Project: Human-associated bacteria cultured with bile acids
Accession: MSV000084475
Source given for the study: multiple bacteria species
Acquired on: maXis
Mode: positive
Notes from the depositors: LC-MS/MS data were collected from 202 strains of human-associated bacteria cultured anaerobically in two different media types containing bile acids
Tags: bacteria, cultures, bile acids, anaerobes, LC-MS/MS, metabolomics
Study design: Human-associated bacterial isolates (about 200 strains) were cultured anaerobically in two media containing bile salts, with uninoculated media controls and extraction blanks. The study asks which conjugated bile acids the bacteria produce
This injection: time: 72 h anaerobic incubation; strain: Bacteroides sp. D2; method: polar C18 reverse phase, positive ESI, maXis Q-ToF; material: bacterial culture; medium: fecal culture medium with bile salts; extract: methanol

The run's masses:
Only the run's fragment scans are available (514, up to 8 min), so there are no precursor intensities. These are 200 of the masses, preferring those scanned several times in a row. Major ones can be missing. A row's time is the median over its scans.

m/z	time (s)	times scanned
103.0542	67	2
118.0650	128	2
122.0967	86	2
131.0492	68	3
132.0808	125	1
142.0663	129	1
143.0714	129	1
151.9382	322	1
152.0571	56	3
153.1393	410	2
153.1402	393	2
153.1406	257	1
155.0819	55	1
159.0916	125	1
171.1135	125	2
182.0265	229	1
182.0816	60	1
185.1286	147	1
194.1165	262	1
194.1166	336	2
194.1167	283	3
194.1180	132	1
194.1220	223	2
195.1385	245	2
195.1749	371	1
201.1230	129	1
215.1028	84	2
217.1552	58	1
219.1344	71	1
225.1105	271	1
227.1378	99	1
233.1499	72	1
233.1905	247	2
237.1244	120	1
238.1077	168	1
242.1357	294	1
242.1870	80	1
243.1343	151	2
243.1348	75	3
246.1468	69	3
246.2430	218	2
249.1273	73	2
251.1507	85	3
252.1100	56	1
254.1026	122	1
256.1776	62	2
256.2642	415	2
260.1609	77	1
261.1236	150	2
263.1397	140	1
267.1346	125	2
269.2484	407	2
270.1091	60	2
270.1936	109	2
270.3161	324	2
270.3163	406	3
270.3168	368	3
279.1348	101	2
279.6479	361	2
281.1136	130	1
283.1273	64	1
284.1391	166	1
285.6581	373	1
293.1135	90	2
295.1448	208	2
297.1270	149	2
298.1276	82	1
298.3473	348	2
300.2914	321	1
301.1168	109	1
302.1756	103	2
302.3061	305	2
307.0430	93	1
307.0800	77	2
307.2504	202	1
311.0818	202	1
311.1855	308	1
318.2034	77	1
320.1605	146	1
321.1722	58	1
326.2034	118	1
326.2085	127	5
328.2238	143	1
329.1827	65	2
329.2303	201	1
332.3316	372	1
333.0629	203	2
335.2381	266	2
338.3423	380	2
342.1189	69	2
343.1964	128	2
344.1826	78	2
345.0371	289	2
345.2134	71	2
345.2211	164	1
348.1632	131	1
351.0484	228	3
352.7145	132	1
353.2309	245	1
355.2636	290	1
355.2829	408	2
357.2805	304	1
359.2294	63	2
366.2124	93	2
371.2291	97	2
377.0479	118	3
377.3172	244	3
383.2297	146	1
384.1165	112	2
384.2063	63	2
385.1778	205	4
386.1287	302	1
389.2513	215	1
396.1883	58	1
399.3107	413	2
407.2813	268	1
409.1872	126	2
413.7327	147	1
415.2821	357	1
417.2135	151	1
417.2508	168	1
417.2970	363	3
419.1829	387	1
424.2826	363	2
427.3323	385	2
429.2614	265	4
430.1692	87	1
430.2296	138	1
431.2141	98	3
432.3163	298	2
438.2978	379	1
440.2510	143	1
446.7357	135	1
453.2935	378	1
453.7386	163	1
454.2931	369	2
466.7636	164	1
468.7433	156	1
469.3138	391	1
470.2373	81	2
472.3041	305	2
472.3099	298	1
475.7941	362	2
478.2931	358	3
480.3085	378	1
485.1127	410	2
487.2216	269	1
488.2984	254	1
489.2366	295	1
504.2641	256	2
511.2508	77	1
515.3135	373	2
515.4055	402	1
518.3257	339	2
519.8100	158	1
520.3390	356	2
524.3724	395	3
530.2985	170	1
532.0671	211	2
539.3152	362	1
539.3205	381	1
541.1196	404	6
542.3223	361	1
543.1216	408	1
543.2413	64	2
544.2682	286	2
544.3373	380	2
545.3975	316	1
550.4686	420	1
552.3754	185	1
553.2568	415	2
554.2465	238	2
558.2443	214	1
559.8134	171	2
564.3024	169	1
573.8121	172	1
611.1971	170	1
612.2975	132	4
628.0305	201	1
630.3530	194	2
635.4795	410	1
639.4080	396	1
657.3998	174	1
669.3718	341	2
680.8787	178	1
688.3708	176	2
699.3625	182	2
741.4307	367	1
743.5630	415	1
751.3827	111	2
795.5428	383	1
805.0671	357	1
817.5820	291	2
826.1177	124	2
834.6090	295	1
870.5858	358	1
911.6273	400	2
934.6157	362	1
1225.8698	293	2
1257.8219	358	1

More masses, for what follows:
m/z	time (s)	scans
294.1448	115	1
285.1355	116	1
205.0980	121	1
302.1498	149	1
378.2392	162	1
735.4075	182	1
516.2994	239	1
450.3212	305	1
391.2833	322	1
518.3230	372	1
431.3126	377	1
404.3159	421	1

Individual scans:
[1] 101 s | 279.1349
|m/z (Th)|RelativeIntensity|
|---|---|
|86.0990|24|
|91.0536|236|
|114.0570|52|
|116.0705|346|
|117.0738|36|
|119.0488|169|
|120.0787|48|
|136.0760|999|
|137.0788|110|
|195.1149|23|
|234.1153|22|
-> Level 3: C14H18N2O4 | [M+H]+ | tyrosyl-proline or isomer | NC(Cc1ccc(O)cc1)C(=O)N1CCCC1C(=O)O. (Organic acids and derivatives / Carboxylic acids and derivatives).
Peak assignments: 91.0536 = C7H7+ loss of C7H12N2O4; 116.0705 = C5H10NO2+ loss of C9H9NO2; 119.0488 = C8H7O+ loss of C6H12N2O3; 136.0760 = C8H10NO+ loss of C6H9NO3

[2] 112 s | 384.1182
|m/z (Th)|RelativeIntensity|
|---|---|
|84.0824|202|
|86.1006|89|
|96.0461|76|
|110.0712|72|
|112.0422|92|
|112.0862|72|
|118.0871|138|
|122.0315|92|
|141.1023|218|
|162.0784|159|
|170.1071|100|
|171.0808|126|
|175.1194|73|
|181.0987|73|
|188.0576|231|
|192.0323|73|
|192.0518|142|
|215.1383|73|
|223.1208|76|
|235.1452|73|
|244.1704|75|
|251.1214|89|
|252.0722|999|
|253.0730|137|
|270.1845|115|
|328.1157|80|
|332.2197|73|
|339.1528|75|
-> Tentatively S-N6-succinyladenosine, O=C(O)CC(Nc1ncnc2c1ncn2C1OC(CO)C(O)C1O)C(=O)O or a related isomer (C14H17N5O8, [M+H]+). This scan alone may not settle the call. (p = 0.66).
Peak assignments: 110.0712 = C5H8N3+; 112.0862 = C5H10N3+; 118.0871 = C5H12NO2+; 141.1023 = C7H13N2O+; 162.0784 = C7H8N5+; 188.0576 = C8H6N5O+ loss of C6H12O7; 192.0518 = C7H6N5O2+ loss of C7H12O6; 328.1157 = C13H18N3O7+ loss of CN2O
Possible structures for C14H17N5O8 [M+H]+ (probability): S-N6-succinyladenosine, O=C(O)CC(Nc1ncnc2c1ncn2C1OC(CO)C(O)C1O)C(=O)O 42%; not listed 58%

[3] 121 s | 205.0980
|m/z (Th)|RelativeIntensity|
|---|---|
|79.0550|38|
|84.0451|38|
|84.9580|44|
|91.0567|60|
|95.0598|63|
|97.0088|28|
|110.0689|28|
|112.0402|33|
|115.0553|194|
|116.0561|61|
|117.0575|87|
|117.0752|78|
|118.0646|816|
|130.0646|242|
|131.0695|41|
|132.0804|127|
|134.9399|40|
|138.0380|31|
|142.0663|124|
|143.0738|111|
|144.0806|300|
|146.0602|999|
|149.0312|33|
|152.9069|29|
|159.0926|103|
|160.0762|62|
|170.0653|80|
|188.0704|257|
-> C11H12N2O2, [M+H]+: Tryptophan or an isomer (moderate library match). NC(Cc1c[nH]c2ccccc12)C(=O)O. Class: Organoheterocyclic compounds > Indoles and derivatives.
Peak assignments: 115.0553 = C9H7+ loss of C2H6N2O2; 118.0646 = C8H8N+ loss of C3H5NO2; 130.0646 = C9H8N+ loss of C2H5NO2; 132.0804 = C9H10N+ loss of C2H3NO2; 142.0663 = C10H8N+ loss of CH5NO2; 143.0738 = C10H9N+•; 144.0806 = C10H10N+ loss of CH3NO2; 146.0602 = C9H8NO+ loss of C2H5NO; 159.0926 = C10H11N2+ loss of CH2O2; 188.0704 = C11H10NO2+ loss of NH3

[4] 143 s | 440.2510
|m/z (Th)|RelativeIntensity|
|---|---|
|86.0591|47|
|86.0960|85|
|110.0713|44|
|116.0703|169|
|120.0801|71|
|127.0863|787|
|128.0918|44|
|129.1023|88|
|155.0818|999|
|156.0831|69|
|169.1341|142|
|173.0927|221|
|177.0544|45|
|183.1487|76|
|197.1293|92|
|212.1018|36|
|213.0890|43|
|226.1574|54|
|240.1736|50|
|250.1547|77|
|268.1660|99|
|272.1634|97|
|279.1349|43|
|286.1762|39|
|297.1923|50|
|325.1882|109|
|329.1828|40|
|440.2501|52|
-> Tentatively CC(C)CC(NC(=O)C1CCCN1C(=O)CN)C(=O)NCC(=O)N1CCCC1C(=O)O or a related isomer (C20H33N5O6, [M+H]+). (p = 0.51). Class: Polypeptides.
Peak assignments: 86.0960 = C5H12N+; 110.0713 = C5H8N3+; 116.0703 = C5H10NO2+; 120.0801 = C8H10N+; 127.0863 = C6H11N2O+; 129.1023 = C6H13N2O+; 155.0818 = C7H11N2O2+; 169.1341 = C9H17N2O+; 173.0927 = C7H13N2O3+; 177.0544 = C10H9O3+; 183.1487 = C10H19N2O+; 197.1293 = C10H17N2O2+; 240.1736 = C17H22N+; 250.1547 = C13H20N3O2+ loss of C7H14N2O4; 268.1660 = C13H22N3O3+ loss of C7H12N2O3; 279.1349 = C14H19N2O4+ loss of C6H15N3O2; 297.1923 = C14H25N4O3+ loss of C6H9NO3; 325.1882 = C15H25N4O4+ loss of C5H9NO2; 329.1828 = C14H25N4O5+ loss of C6H9NO; 440.2501 = C20H34N5O6+ (precursor)
Possible structures for C20H33N5O6 [M+H]+ (probability): CC(C)CC(NC(=O)C1CCCN1C(=O)CN)C(=O)NCC(=O)N1CCCC1C(=O)O 39%; CCC(C)C(NC(=O)C1CCCN1C(=O)CN)C(=O)NCC(=O)N1CCCC1C(=O)O 15%; not listed 46%

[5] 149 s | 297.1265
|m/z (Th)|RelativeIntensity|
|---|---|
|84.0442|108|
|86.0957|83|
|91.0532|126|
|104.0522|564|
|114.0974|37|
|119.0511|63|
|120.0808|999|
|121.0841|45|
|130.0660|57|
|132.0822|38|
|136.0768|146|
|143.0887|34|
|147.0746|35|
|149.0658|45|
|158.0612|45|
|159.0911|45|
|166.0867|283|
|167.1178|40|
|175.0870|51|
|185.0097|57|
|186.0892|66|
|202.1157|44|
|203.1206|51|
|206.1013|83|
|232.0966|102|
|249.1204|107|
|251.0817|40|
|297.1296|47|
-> [M+H]+ of C14H20N2O3S; probably H-Met-Phe-OH, CSCCC(N)C(=O)NC(Cc1ccccc1)C(=O)O or a near isomer. (p = 0.80). Class: Carboxylic acids and derivatives.
Peak assignments: 84.0442 = C4H6NO+; 86.0957 = C5H12N+; 104.0522 = C4H10NS+ loss of C10H11NO3; 120.0808 = C8H10N+ loss of C6H11NO3S; 130.0660 = C9H8N+ loss of C5H13NO3S; 136.0768 = C8H10NO+ loss of C6H11NO2S; 158.0612 = C10H8NO+; 159.0911 = C10H11N2+ loss of C4H10O3S; 166.0867 = C9H12NO2+ loss of C5H9NOS; 175.0870 = C10H11N2O+ loss of C4H10O2S; 206.1013 = C12H16NS+ loss of C2H5NO3; 232.0966 = C13H14NO3+; 297.1296 = C14H21N2O3S+ (precursor)
Possible structures for C14H20N2O3S [M+H]+ (probability): H-Met-Phe-OH, CSCCC(N)C(=O)NC(Cc1ccccc1)C(=O)O 46%; not listed 54%

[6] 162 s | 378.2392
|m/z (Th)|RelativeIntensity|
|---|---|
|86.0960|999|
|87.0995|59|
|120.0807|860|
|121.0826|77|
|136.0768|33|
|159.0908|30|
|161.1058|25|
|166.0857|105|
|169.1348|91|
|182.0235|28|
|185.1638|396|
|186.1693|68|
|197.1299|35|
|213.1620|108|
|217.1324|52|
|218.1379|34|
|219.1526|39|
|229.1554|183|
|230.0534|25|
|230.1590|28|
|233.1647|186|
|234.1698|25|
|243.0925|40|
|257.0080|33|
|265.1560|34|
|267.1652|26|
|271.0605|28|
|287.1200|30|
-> Tentatively Phe-Leu-Val, CC(C)CC(NC(=O)C(N)Cc1ccccc1)C(=O)NC(C(=O)O)C(C)C or a related isomer (C20H31N3O4, [M+H]+). (p = 0.51).
Peak assignments: 86.0960 = C5H12N+; 120.0807 = C8H10N+; 166.0857 = C9H12NO2+; 169.1348 = C9H17N2O+; 185.1638 = C10H21N2O+ loss of C10H11NO3; 217.1324 = C13H17N2O+ loss of C7H15NO3; 229.1554 = C11H21N2O3+ loss of C9H11NO; 233.1647 = C14H21N2O+ loss of C6H11NO3

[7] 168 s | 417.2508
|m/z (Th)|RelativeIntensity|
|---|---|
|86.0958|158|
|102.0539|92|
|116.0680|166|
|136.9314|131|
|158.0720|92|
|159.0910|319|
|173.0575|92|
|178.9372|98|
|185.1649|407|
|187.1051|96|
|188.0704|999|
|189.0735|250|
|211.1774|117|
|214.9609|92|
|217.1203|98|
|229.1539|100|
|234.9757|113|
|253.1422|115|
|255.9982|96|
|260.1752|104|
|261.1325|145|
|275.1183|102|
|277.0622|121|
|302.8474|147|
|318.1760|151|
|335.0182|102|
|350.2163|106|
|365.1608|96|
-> Tentatively CC(C)CC(NC(=O)C(N)C(C)C)C(=O)NC(Cc1c[nH]c2ccccc12)C(=O)O or a related isomer (C22H32N4O4, [M+H]+). (p = 0.51).
Peak assignments: 86.0958 = C5H12N+; 158.0720 = C9H8N3+; 159.0910 = C10H11N2+; 185.1649 = C10H21N2O+; 188.0704 = C11H10NO2+; 229.1539 = C11H21N2O3+ loss of C11H12N2O; 260.1752 = C15H22N3O+ loss of C7H11NO3
Possible structures for C22H32N4O4 [M+H]+ (probability): CC(C)CC(NC(=O)C(N)C(C)C)C(=O)NC(Cc1c[nH]c2ccccc12)C(=O)O 30%; CCC(C)C(NC(=O)C(N)C(C)C)C(=O)NC(Cc1c[nH]c2ccccc12)C(=O)O 19%; CC(C)CC(N)C(=O)NC(C(=O)NC(Cc1c[nH]c2ccccc12)C(=O)O)C(C)C 6%; CCC(C)C(N)C(=O)NC(C(=O)NC(Cc1c[nH]c2ccccc12)C(=O)O)C(C)C 4%; not listed 41%

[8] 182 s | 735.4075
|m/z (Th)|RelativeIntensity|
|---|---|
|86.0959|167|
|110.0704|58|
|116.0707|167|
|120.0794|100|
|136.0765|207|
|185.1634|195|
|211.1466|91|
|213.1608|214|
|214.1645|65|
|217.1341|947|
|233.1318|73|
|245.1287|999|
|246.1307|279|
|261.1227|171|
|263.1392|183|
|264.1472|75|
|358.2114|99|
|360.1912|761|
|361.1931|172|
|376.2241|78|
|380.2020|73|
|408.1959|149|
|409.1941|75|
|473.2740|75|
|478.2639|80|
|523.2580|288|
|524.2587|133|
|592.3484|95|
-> Tentatively CC(C)CC(N)C(=O)NC(C(=O)NC(Cc1ccc(O)cc1)C(=O)N1CCCC1C(=O)NC(Cc1ccccc1)C(=O)N1CCCC1C(=O)O)C(C)C or a related isomer (C39H54N6O8, [M+H]+). (p = 0.52). Class: Polypeptides.
Peak assignments: 86.0959 = C5H12N+; 110.0704 = C5H8N3+; 116.0707 = C5H10NO2+; 136.0765 = C8H10NO+; 213.1608 = C11H21N2O2+; 217.1341 = C13H17N2O+; 233.1318 = C18H17+; 245.1287 = C14H17N2O2+; 261.1227 = C14H17N2O3+; 263.1392 = C14H19N2O3+; 360.1912 = C19H26N3O4+; 376.2241 = C20H30N3O4+; 408.1959 = C28H26NO2+; 409.1941 = C27H25N2O2+; 478.2639 = C23H36N5O6+; 523.2580 = C28H35N4O6+; 592.3484 = C33H46N5O5+ loss of C6H9NO3
Possible structures for C39H54N6O8 [M+H]+ (probability): CC(C)CC(N)C(=O)NC(C(=O)NC(Cc1ccc(O)cc1)C(=O)N1CCCC1C(=O)NC(Cc1ccccc1)C(=O)N1CCCC1C(=O)O)C(C)C 38%; CCC(C)C(NC(=O)C(N)C(C)C)C(=O)NC(Cc1ccc(O)cc1)C(=O)N1CCCC1C(=O)NC(Cc1ccccc1)C(=O)N1CCCC1C(=O)O (in silico) 3%; not listed 59%

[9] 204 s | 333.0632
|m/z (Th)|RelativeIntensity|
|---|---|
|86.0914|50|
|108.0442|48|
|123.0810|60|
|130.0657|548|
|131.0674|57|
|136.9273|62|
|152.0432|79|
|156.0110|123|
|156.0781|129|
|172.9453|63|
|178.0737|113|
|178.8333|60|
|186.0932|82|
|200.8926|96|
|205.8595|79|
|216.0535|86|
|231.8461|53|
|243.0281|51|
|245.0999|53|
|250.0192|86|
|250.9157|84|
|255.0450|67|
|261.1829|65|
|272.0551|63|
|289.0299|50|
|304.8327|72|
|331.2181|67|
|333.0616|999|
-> [M+Na]+ of C12H14N4O4S; probably Sulfadimethoxine, COc1cc(NS(=O)(=O)c2ccc(N)cc2)nc(OC)n1 or a near isomer. Another ion of the same compound would help confirm this. (p = 0.74).
Peak assignments: 108.0442 = C6H6NO+; 123.0810 = C8H11O+; 130.0657 = C9H8N+; 152.0432 = C4H7N3NaO2+ loss of C8H7NO2S; 156.0110 = C6H6NO2S+ loss of C6H8N3NaO2; 156.0781 = C9H11NNa+ loss of C3H3N3O4S; 178.0737 = C9H10N2O2+•; 245.0999 = C10H14N4NaO2+ loss of C2O2S; 255.0450 = C10H11N2O4S+ loss of C2H3N2Na; 333.0616 = C12H14N4NaO4S+ (precursor)

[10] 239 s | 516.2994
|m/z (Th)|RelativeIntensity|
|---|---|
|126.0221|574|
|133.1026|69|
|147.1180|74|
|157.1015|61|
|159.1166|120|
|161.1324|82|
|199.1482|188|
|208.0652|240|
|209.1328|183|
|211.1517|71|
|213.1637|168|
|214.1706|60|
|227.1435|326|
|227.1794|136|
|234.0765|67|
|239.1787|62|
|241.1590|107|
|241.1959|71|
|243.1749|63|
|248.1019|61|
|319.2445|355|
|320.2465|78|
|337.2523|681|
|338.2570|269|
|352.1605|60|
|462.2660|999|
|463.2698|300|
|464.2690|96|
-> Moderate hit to Taurocholic acid, S(=O)(=O)(O)CCNC(=O)CCC(C)C1CCC2C3C(O)CC4CC(O)CCC4(C)C3CC(O)C12C; C26H45NO7S as [M+H]+. The formula is firmer than the structure. Ambiguous: CC(CCC(=O)NCCS(=O)(=O)O)C1C(O)CC2C3C(O)CC4CC(O)CCC4(C)C3CCC21C fits too. Compound class: Steroids and steroid derivatives.
Peak assignments: 126.0221 = C2H8NO3S+; 147.1180 = C11H15+; 157.1015 = C12H13+; 159.1166 = C12H15+; 161.1324 = C12H17+; 199.1482 = C15H19+; 208.0652 = C7H14NO4S+; 209.1328 = C16H17+; 211.1517 = C13H23S+; 213.1637 = C16H21+; 227.1435 = C16H19O+; 227.1794 = C17H23+; 239.1787 = C18H23+; 241.1590 = C17H21O+; 241.1959 = C18H25+; 243.1749 = C17H23O+; 337.2523 = C24H33O+; 462.2660 = C26H40NO4S+ loss of 3 H2O

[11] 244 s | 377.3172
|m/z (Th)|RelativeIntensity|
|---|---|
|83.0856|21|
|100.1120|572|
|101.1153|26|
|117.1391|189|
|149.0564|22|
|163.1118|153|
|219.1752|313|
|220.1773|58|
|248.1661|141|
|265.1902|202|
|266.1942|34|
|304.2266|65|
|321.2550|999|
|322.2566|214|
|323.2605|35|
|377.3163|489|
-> [M+H]+ of C23H40N2O2, probably CC(C)(C)c1cc(CCC(=O)NCCCCCCN)cc(C(C)(C)C)c1O. (p = 0.79). Class: Benzene and substituted derivatives.
Peak assignments: 100.1120 = C6H14N+ (piece *CCCCCCN); 117.1391 = C6H17N2+ (piece *NCCCCCCN); 163.1118 = C11H15O+; 219.1752 = C15H23O+ (piece *Cc1cc(C(C)(C)C)c(O)c(C(C)(C)C)c1); 248.1661 = C15H22NO2+ loss of C8H19N; 265.1902 = C15H25N2O2+ loss of C8H16; 304.2266 = C19H30NO2+ (piece *CCNC(=O)CCc1cc(C(C)(C)C)c(O)c(C(C)(C)C)c1); 321.2550 = C19H33N2O2+ (piece *c1cc(CCC(=O)NCCCCCCN)cc(C(C)(C)C)c1O); 377.3163 = C23H41N2O2+ (precursor)
Possible structures for C23H40N2O2 [M+H]+ (probability): CC(C)(C)c1cc(CCC(=O)NCCCCCCN)cc(C(C)(C)C)c1O 79%; not listed 21%

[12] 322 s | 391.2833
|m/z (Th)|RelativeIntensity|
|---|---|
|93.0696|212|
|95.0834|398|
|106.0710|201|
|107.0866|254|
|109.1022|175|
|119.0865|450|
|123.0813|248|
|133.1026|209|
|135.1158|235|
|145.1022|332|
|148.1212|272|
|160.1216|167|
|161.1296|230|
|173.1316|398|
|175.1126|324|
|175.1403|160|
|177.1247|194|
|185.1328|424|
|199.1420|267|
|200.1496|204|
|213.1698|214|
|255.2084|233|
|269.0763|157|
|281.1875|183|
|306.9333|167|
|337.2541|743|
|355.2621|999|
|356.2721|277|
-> Tentatively 3a,7k-chenodeoxy-cholic-acid, CC(CCC(=O)O)C1CCC2C3C(=O)CC4CC(O)CCC4(C)C3CCC12C or a related isomer (C24H38O4, [M+H]+).

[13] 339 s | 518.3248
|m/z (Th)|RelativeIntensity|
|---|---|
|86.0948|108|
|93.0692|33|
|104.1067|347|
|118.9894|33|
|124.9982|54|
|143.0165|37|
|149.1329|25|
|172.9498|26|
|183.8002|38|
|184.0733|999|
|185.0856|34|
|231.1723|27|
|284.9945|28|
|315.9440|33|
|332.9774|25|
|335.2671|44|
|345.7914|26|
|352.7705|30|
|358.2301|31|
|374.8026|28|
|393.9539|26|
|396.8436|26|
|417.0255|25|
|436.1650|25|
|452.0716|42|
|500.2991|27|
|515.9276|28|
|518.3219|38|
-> lysophosphatidylcholine; LPC 18:3; C26H48NO7P; [M+H]+. The chain is known only by its carbons and double bonds.
Peak assignments: 104.1067 = C5H14NO+; 184.0733 = C5H15NO4P+; 518.3219 = C26H49NO7P+ (precursor)

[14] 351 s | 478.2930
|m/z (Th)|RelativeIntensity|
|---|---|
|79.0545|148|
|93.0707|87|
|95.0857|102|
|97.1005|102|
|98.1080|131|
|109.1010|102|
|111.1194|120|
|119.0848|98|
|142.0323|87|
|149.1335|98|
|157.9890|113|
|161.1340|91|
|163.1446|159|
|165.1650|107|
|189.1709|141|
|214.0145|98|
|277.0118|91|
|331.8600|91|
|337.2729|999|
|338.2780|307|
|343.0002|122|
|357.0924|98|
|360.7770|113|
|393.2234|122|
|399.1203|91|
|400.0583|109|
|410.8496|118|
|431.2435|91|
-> Level 3: LPE 18:2 | C23H44NO7P | [M+H]+. Double-bond position and branching are not determined.
Peak assignments: 79.0545 = C6H7+; 93.0707 = C7H9+; 95.0857 = C7H11+; 97.1005 = C7H13+; 109.1010 = C8H13+; 119.0848 = C9H11+; 149.1335 = C11H17+; 165.1650 = C12H21+; 337.2729 = C21H37O3+ loss of C2H8NO4P

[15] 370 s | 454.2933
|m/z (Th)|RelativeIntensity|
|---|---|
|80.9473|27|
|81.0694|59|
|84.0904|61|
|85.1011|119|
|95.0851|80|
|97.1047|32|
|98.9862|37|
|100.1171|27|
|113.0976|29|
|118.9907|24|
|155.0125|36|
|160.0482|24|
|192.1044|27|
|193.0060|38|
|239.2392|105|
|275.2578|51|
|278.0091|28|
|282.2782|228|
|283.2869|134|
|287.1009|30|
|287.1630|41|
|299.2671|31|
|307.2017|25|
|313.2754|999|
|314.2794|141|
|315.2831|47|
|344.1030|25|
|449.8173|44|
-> Lipid: LPE 16:0 (C21H44NO7P, [M+H]+).
Peak assignments: 81.0694 = C6H9+; 85.1011 = C6H13+; 95.0851 = C7H11+; 275.2578 = C16H35O3+ loss of C5H10NO4P; 282.2782 = C18H36NO+ loss of C3H9O6P; 287.1630 = C11H28O6P+ loss of C10H17NO; 313.2754 = C19H37O3+ loss of C2H8NO4P

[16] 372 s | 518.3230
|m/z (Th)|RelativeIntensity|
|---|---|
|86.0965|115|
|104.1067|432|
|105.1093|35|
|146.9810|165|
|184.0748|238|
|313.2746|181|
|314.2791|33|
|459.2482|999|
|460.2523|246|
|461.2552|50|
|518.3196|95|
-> Tentative: LPC 16:0 (C24H50NO7P, [M+Na]+). Branching and the place of the chain on the backbone are not determined. Compound class: lysophosphatidylcholine.
Peak assignments: 86.0965 = C5H12N+; 104.1067 = C5H14NO+; 146.9810 = C2H5NaO4P+; 313.2746 = C19H37O3+; 459.2482 = C21H41NaO7P+ loss of C3H9N; 518.3196 = C24H50NNaO7P+ (precursor)

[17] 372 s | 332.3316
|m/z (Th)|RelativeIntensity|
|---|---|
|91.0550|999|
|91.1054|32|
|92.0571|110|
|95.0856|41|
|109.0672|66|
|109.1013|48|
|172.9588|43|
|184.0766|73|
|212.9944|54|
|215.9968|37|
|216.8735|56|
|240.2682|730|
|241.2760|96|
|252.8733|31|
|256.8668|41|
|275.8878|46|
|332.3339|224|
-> [M]+ of C23H42N: Benzyl-dimethyl-tetradecylammonium, CCCCCCCCCCCCCC[N+](C)(C)Cc1ccccc1, or an isomer much like it. (p = 0.93). Class: Benzene and substituted derivatives.
Peak assignments: 91.0550 = C7H7+; 95.0856 = C7H11+; 109.1013 = C8H13+; 240.2682 = C16H34N+ loss of C7H8; 332.3339 = C23H42N+ (precursor)

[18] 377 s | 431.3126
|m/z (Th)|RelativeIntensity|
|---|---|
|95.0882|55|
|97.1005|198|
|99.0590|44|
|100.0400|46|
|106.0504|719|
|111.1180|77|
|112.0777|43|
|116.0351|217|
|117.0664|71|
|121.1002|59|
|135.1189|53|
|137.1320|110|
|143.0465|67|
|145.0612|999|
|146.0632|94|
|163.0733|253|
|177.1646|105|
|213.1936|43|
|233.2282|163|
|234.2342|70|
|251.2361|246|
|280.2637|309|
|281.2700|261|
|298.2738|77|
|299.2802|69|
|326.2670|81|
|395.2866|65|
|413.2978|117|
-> Tentatively N-3-hydroxy-13-methyl-hexadecanoyl glycyl-serine, CC(C)CCCCCCCCCCCC(O)CC(=O)NCC(=O)NC(CO)C(=O)O or a related isomer (C22H42N2O6, [M+H]+). (p = 0.63). Class: Carboxylic acids and derivatives.
Peak assignments: 97.1005 = C7H13+; 100.0400 = C4H6NO2+; 106.0504 = C3H8NO3+; 116.0351 = C4H6NO3+; 117.0664 = C4H9N2O2+; 137.1320 = C10H17+; 145.0612 = C5H9N2O3+; 177.1646 = C13H21+; 251.2361 = C17H31O+ loss of C5H12N2O5; 280.2637 = C18H34NO+ loss of C4H9NO5; 298.2738 = C18H36NO2+ loss of C4H7NO4

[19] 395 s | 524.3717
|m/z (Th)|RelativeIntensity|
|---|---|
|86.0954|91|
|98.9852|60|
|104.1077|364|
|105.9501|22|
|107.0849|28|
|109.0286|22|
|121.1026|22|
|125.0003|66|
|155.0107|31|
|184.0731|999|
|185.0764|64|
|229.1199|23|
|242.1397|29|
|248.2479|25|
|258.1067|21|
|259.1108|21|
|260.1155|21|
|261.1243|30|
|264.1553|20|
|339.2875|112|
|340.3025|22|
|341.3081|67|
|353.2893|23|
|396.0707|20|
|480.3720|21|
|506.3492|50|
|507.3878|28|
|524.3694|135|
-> [M+H]+ of LPC 18:0, C26H54NO7P (rule-based lipid annotation).
Peak assignments: 86.0954 = C5H12N+; 98.9852 = H4O4P+; 104.1077 = C5H14NO+; 125.0003 = C2H6O4P+; 184.0731 = C5H15NO4P+; 339.2875 = C21H39O3+; 524.3694 = C26H55NO7P+ (precursor)

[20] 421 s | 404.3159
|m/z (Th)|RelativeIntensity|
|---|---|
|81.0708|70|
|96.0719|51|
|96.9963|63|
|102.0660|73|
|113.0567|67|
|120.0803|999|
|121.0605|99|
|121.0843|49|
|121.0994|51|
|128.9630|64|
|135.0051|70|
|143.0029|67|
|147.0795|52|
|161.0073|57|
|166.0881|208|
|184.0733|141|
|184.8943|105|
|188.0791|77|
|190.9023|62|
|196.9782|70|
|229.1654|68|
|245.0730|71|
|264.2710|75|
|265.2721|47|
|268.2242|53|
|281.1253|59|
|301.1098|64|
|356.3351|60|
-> Tentatively Phe-C16:0, CCCCCCCCCCCCCCCC(=O)NC(Cc1ccccc1)C(=O)O or a related isomer (C25H41NO3, [M+H]+). (p = 0.51). Class: Carboxylic acids and derivatives.
Peak assignments: 81.0708 = C6H9+; 120.0803 = C8H10N+; 147.0795 = C10H11O+

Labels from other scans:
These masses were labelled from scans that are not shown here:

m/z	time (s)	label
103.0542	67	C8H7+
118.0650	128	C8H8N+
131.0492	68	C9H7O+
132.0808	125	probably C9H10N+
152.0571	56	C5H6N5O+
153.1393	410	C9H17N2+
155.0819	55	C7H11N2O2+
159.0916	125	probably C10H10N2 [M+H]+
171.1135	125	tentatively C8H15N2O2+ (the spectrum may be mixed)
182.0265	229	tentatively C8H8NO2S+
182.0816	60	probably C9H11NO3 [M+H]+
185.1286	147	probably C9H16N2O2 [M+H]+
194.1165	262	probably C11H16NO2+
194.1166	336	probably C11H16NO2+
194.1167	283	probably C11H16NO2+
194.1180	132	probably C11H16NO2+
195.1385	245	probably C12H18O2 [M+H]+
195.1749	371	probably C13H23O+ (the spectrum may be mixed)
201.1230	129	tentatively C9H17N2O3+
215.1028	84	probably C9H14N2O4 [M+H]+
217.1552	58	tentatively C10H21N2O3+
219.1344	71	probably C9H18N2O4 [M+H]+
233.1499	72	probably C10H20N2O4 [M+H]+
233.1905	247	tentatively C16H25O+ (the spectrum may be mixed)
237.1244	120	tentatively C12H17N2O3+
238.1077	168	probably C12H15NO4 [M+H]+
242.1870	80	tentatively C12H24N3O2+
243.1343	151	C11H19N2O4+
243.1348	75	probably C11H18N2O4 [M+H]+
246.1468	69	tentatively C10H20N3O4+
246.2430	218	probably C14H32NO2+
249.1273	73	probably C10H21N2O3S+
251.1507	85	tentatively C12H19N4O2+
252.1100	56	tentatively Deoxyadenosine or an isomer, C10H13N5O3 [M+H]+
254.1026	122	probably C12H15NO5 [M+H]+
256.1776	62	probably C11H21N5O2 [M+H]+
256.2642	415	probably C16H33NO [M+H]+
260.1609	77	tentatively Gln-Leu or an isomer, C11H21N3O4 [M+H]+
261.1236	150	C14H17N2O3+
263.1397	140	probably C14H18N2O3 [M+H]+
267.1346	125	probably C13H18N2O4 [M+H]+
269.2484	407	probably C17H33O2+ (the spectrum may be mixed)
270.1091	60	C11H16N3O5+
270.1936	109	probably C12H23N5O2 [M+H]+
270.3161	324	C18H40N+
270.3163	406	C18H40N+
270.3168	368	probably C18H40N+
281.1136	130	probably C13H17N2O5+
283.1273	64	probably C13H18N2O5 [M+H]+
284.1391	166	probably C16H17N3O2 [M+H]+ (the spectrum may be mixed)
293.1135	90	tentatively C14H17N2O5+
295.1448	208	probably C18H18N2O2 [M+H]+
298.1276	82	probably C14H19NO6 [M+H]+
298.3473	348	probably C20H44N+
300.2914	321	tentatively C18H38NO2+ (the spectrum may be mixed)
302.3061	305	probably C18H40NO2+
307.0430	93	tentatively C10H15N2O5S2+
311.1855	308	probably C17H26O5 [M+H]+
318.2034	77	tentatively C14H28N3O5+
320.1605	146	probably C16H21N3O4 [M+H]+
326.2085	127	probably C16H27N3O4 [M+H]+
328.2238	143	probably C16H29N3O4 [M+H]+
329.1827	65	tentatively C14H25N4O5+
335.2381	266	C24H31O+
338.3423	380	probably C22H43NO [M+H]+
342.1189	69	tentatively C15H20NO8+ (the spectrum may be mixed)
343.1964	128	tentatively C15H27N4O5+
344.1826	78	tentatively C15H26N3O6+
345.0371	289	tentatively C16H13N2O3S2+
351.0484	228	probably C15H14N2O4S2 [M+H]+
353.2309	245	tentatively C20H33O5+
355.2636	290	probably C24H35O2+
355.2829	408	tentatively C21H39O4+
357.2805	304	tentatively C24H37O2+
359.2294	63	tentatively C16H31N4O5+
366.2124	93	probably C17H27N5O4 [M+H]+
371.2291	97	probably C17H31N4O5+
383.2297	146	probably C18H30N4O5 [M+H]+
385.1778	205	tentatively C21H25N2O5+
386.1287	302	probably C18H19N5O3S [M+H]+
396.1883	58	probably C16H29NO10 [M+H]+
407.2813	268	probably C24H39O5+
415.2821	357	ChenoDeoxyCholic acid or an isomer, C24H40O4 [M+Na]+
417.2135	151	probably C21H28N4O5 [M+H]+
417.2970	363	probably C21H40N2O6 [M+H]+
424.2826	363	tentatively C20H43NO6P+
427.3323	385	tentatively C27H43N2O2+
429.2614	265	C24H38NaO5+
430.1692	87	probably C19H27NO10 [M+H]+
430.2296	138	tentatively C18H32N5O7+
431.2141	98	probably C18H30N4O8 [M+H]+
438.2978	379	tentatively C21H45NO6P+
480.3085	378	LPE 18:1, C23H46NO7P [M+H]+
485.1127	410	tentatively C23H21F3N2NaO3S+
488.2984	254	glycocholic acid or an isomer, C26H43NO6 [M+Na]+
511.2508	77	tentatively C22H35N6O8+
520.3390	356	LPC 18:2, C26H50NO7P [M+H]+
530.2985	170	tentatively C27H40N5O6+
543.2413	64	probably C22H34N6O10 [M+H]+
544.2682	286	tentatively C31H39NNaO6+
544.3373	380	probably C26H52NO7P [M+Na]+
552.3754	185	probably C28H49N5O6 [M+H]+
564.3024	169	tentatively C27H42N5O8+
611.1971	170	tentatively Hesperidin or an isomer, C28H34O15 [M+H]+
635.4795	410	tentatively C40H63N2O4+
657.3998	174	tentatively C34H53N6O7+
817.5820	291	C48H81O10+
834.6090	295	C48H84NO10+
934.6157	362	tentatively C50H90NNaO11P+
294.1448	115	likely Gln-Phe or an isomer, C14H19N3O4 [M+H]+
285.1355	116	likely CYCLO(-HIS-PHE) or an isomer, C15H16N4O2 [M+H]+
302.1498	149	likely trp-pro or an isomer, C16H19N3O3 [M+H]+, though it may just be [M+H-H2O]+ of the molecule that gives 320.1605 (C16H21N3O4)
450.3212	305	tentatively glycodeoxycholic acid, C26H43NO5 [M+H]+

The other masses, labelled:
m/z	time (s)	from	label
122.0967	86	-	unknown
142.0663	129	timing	probably [M+H-NH3]+ of the molecule that gives 159.0916 (C10H10N2)
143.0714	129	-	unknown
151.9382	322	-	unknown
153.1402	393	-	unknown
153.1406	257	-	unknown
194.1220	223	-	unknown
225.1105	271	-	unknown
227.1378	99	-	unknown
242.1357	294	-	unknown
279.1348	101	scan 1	tentatively tyrosyl-proline or an isomer, C14H18N2O4 [M+H]+
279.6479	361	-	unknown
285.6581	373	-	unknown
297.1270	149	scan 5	likely H-Met-Phe-OH or an isomer, C14H20N2O3S [M+H]+
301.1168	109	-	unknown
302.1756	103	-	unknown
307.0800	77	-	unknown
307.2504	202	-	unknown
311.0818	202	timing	probably [M+H]+ of the molecule that gives 333.0629 (likely Sulfadimethoxine or an isomer), often an added standard
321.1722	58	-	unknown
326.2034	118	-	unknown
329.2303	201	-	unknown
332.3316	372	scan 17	Benzyl-dimethyl-tetradecylammonium or an isomer, C23H42N [M]+, usually a lab contaminant
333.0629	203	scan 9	likely Sulfadimethoxine or an isomer, C12H14N4O4S [M+Na]+, often an added standard
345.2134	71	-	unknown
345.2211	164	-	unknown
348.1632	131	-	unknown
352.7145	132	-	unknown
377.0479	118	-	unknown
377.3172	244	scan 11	likely CC(C)(C)c1cc(CCC(=O)NCCCCCCN)cc(C(C)(C)C)c1O, C23H40N2O2 [M+H]+, usually a lab contaminant
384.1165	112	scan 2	tentatively S-N6-succinyladenosine or an isomer, C14H17N5O8 [M+H]+
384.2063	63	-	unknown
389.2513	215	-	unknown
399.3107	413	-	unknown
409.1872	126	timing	probably [2M+H]+ of the molecule that gives 205.0980 (tentatively Tryptophan or an isomer)
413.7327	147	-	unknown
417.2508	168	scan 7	tentatively CC(C)CC(NC(=O)C(N)C(C)C)C(=O)NC(Cc1c[nH]c2ccccc12)C(=O)O or an isomer, C22H32N4O4 [M+H]+
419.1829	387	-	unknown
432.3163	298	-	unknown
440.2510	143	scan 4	tentatively CC(C)CC(NC(=O)C1CCCN1C(=O)CN)C(=O)NCC(=O)N1CCCC1C(=O)O or an isomer, C20H33N5O6 [M+H]+
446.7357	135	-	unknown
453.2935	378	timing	probably [M+Na]+ of the molecule that gives 431.3126 (C22H42N2O6)
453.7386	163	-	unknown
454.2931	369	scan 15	LPE 16:0, C21H44NO7P [M+H]+
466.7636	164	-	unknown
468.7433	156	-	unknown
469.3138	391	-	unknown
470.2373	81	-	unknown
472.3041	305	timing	probably [M+Na]+ of the molecule that gives 450.3212 (tentatively glycodeoxycholic acid)
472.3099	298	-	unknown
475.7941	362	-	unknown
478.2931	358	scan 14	LPE 18:2, C23H44NO7P [M+H]+
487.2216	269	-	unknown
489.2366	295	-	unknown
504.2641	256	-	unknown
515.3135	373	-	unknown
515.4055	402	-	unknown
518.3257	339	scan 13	LPC 18:3, C26H48NO7P [M+H]+
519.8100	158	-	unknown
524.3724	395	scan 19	LPC 18:0, C26H54NO7P [M+H]+
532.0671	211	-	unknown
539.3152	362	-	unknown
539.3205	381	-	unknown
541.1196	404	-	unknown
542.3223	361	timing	probably [M+Na]+ of the molecule that gives 520.3390 (LPC 18:2)
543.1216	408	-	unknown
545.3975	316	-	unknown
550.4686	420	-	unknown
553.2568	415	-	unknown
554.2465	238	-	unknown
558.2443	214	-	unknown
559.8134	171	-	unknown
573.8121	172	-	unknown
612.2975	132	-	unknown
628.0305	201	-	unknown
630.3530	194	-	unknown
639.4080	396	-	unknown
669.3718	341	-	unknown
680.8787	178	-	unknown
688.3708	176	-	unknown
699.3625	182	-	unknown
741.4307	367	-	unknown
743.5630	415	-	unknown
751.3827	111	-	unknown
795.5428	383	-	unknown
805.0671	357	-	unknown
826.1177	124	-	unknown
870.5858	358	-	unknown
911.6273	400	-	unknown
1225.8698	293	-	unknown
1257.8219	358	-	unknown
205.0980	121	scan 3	tentatively Tryptophan or an isomer, C11H12N2O2 [M+H]+
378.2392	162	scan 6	tentatively Phe-Leu-Val or an isomer, C20H31N3O4 [M+H]+
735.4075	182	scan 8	tentatively CC(C)CC(N)C(=O)NC(C(=O)NC(Cc1ccc(O)cc1)C(=O)N1CCCC1C(=O)NC(Cc1ccccc1)C(=O)N1CCCC1C(=O)O)C(C)C or an isomer, C39H54N6O8 [M+H]+
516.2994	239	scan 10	tentatively Taurocholic acid or an isomer, C26H45NO7S [M+H]+
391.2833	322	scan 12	tentatively 3a,7k-chenodeoxy-cholic-acid or an isomer, C24H38O4 [M+H]+
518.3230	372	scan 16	tentatively LPC 16:0 or an isomer, C24H50NO7P [M+Na]+
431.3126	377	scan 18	tentatively N-3-hydroxy-13-methyl-hexadecanoyl glycyl-serine or an isomer, C22H42N2O6 [M+H]+
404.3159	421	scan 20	tentatively Phe-C16:0 or an isomer, C25H41NO3 [M+H]+

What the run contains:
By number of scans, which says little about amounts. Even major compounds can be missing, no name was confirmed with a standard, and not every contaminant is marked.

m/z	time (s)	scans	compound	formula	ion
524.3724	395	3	LPC 18:0	C26H54NO7P	[M+H]+
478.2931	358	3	LPE 18:2	C23H44NO7P	[M+H]+
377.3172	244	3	likely CC(C)(C)c1cc(CCC(=O)NCCCCCCN)cc(C(C)(C)C)c1O, usually a lab contaminant	C23H40N2O2	[M+H]+
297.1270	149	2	likely H-Met-Phe-OH or an isomer	C14H20N2O3S	[M+H]+
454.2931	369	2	LPE 16:0	C21H44NO7P	[M+H]+
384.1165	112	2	tentatively S-N6-succinyladenosine or an isomer	C14H17N5O8	[M+H]+
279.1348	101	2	tentatively tyrosyl-proline or an isomer	C14H18N2O4	[M+H]+
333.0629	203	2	likely Sulfadimethoxine or an isomer, often an added standard	C12H14N4O4S	[M+Na]+
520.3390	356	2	LPC 18:2	C26H50NO7P	[M+H]+
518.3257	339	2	LPC 18:3	C26H48NO7P	[M+H]+
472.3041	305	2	tentatively glycodeoxycholic acid	C26H43NO5	probably [M+Na]+
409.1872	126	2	tentatively Tryptophan or an isomer	C11H12N2O2	probably [2M+H]+
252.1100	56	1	tentatively Deoxyadenosine or an isomer	C10H13N5O3	[M+H]+
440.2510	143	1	tentatively CC(C)CC(NC(=O)C1CCCN1C(=O)CN)C(=O)NCC(=O)N1CCCC1C(=O)O or an isomer	C20H33N5O6	[M+H]+
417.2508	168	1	tentatively CC(C)CC(NC(=O)C(N)C(C)C)C(=O)NC(Cc1c[nH]c2ccccc12)C(=O)O or an isomer	C22H32N4O4	[M+H]+
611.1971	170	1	tentatively Hesperidin or an isomer	C28H34O15	[M+H]+
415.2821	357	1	ChenoDeoxyCholic acid or an isomer	C24H40O4	[M+Na]+
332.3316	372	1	Benzyl-dimethyl-tetradecylammonium or an isomer, usually a lab contaminant	C23H42N	[M]+
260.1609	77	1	tentatively Gln-Leu or an isomer	C11H21N3O4	[M+H]+
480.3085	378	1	LPE 18:1	C23H46NO7P	[M+H]+
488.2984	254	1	glycocholic acid or an isomer	C26H43NO6	[M+Na]+
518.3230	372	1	tentatively LPC 16:0 or an isomer	C24H50NO7P	[M+Na]+
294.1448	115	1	likely Gln-Phe or an isomer	C14H19N3O4	[M+H]+
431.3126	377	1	tentatively N-3-hydroxy-13-methyl-hexadecanoyl glycyl-serine or an isomer	C22H42N2O6	[M+H]+
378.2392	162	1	tentatively Phe-Leu-Val or an isomer	C20H31N3O4	[M+H]+
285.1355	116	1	likely CYCLO(-HIS-PHE) or an isomer	C15H16N4O2	[M+H]+
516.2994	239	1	tentatively Taurocholic acid or an isomer	C26H45NO7S	[M+H]+
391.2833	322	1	tentatively 3a,7k-chenodeoxy-cholic-acid or an isomer	C24H38O4	[M+H]+
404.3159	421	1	tentatively Phe-C16:0 or an isomer	C25H41NO3	[M+H]+
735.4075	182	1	tentatively CC(C)CC(N)C(=O)NC(C(=O)NC(Cc1ccc(O)cc1)C(=O)N1CCCC1C(=O)NC(Cc1ccccc1)C(=O)N1CCCC1C(=O)O)C(C)C or an isomer	C39H54N6O8	[M+H]+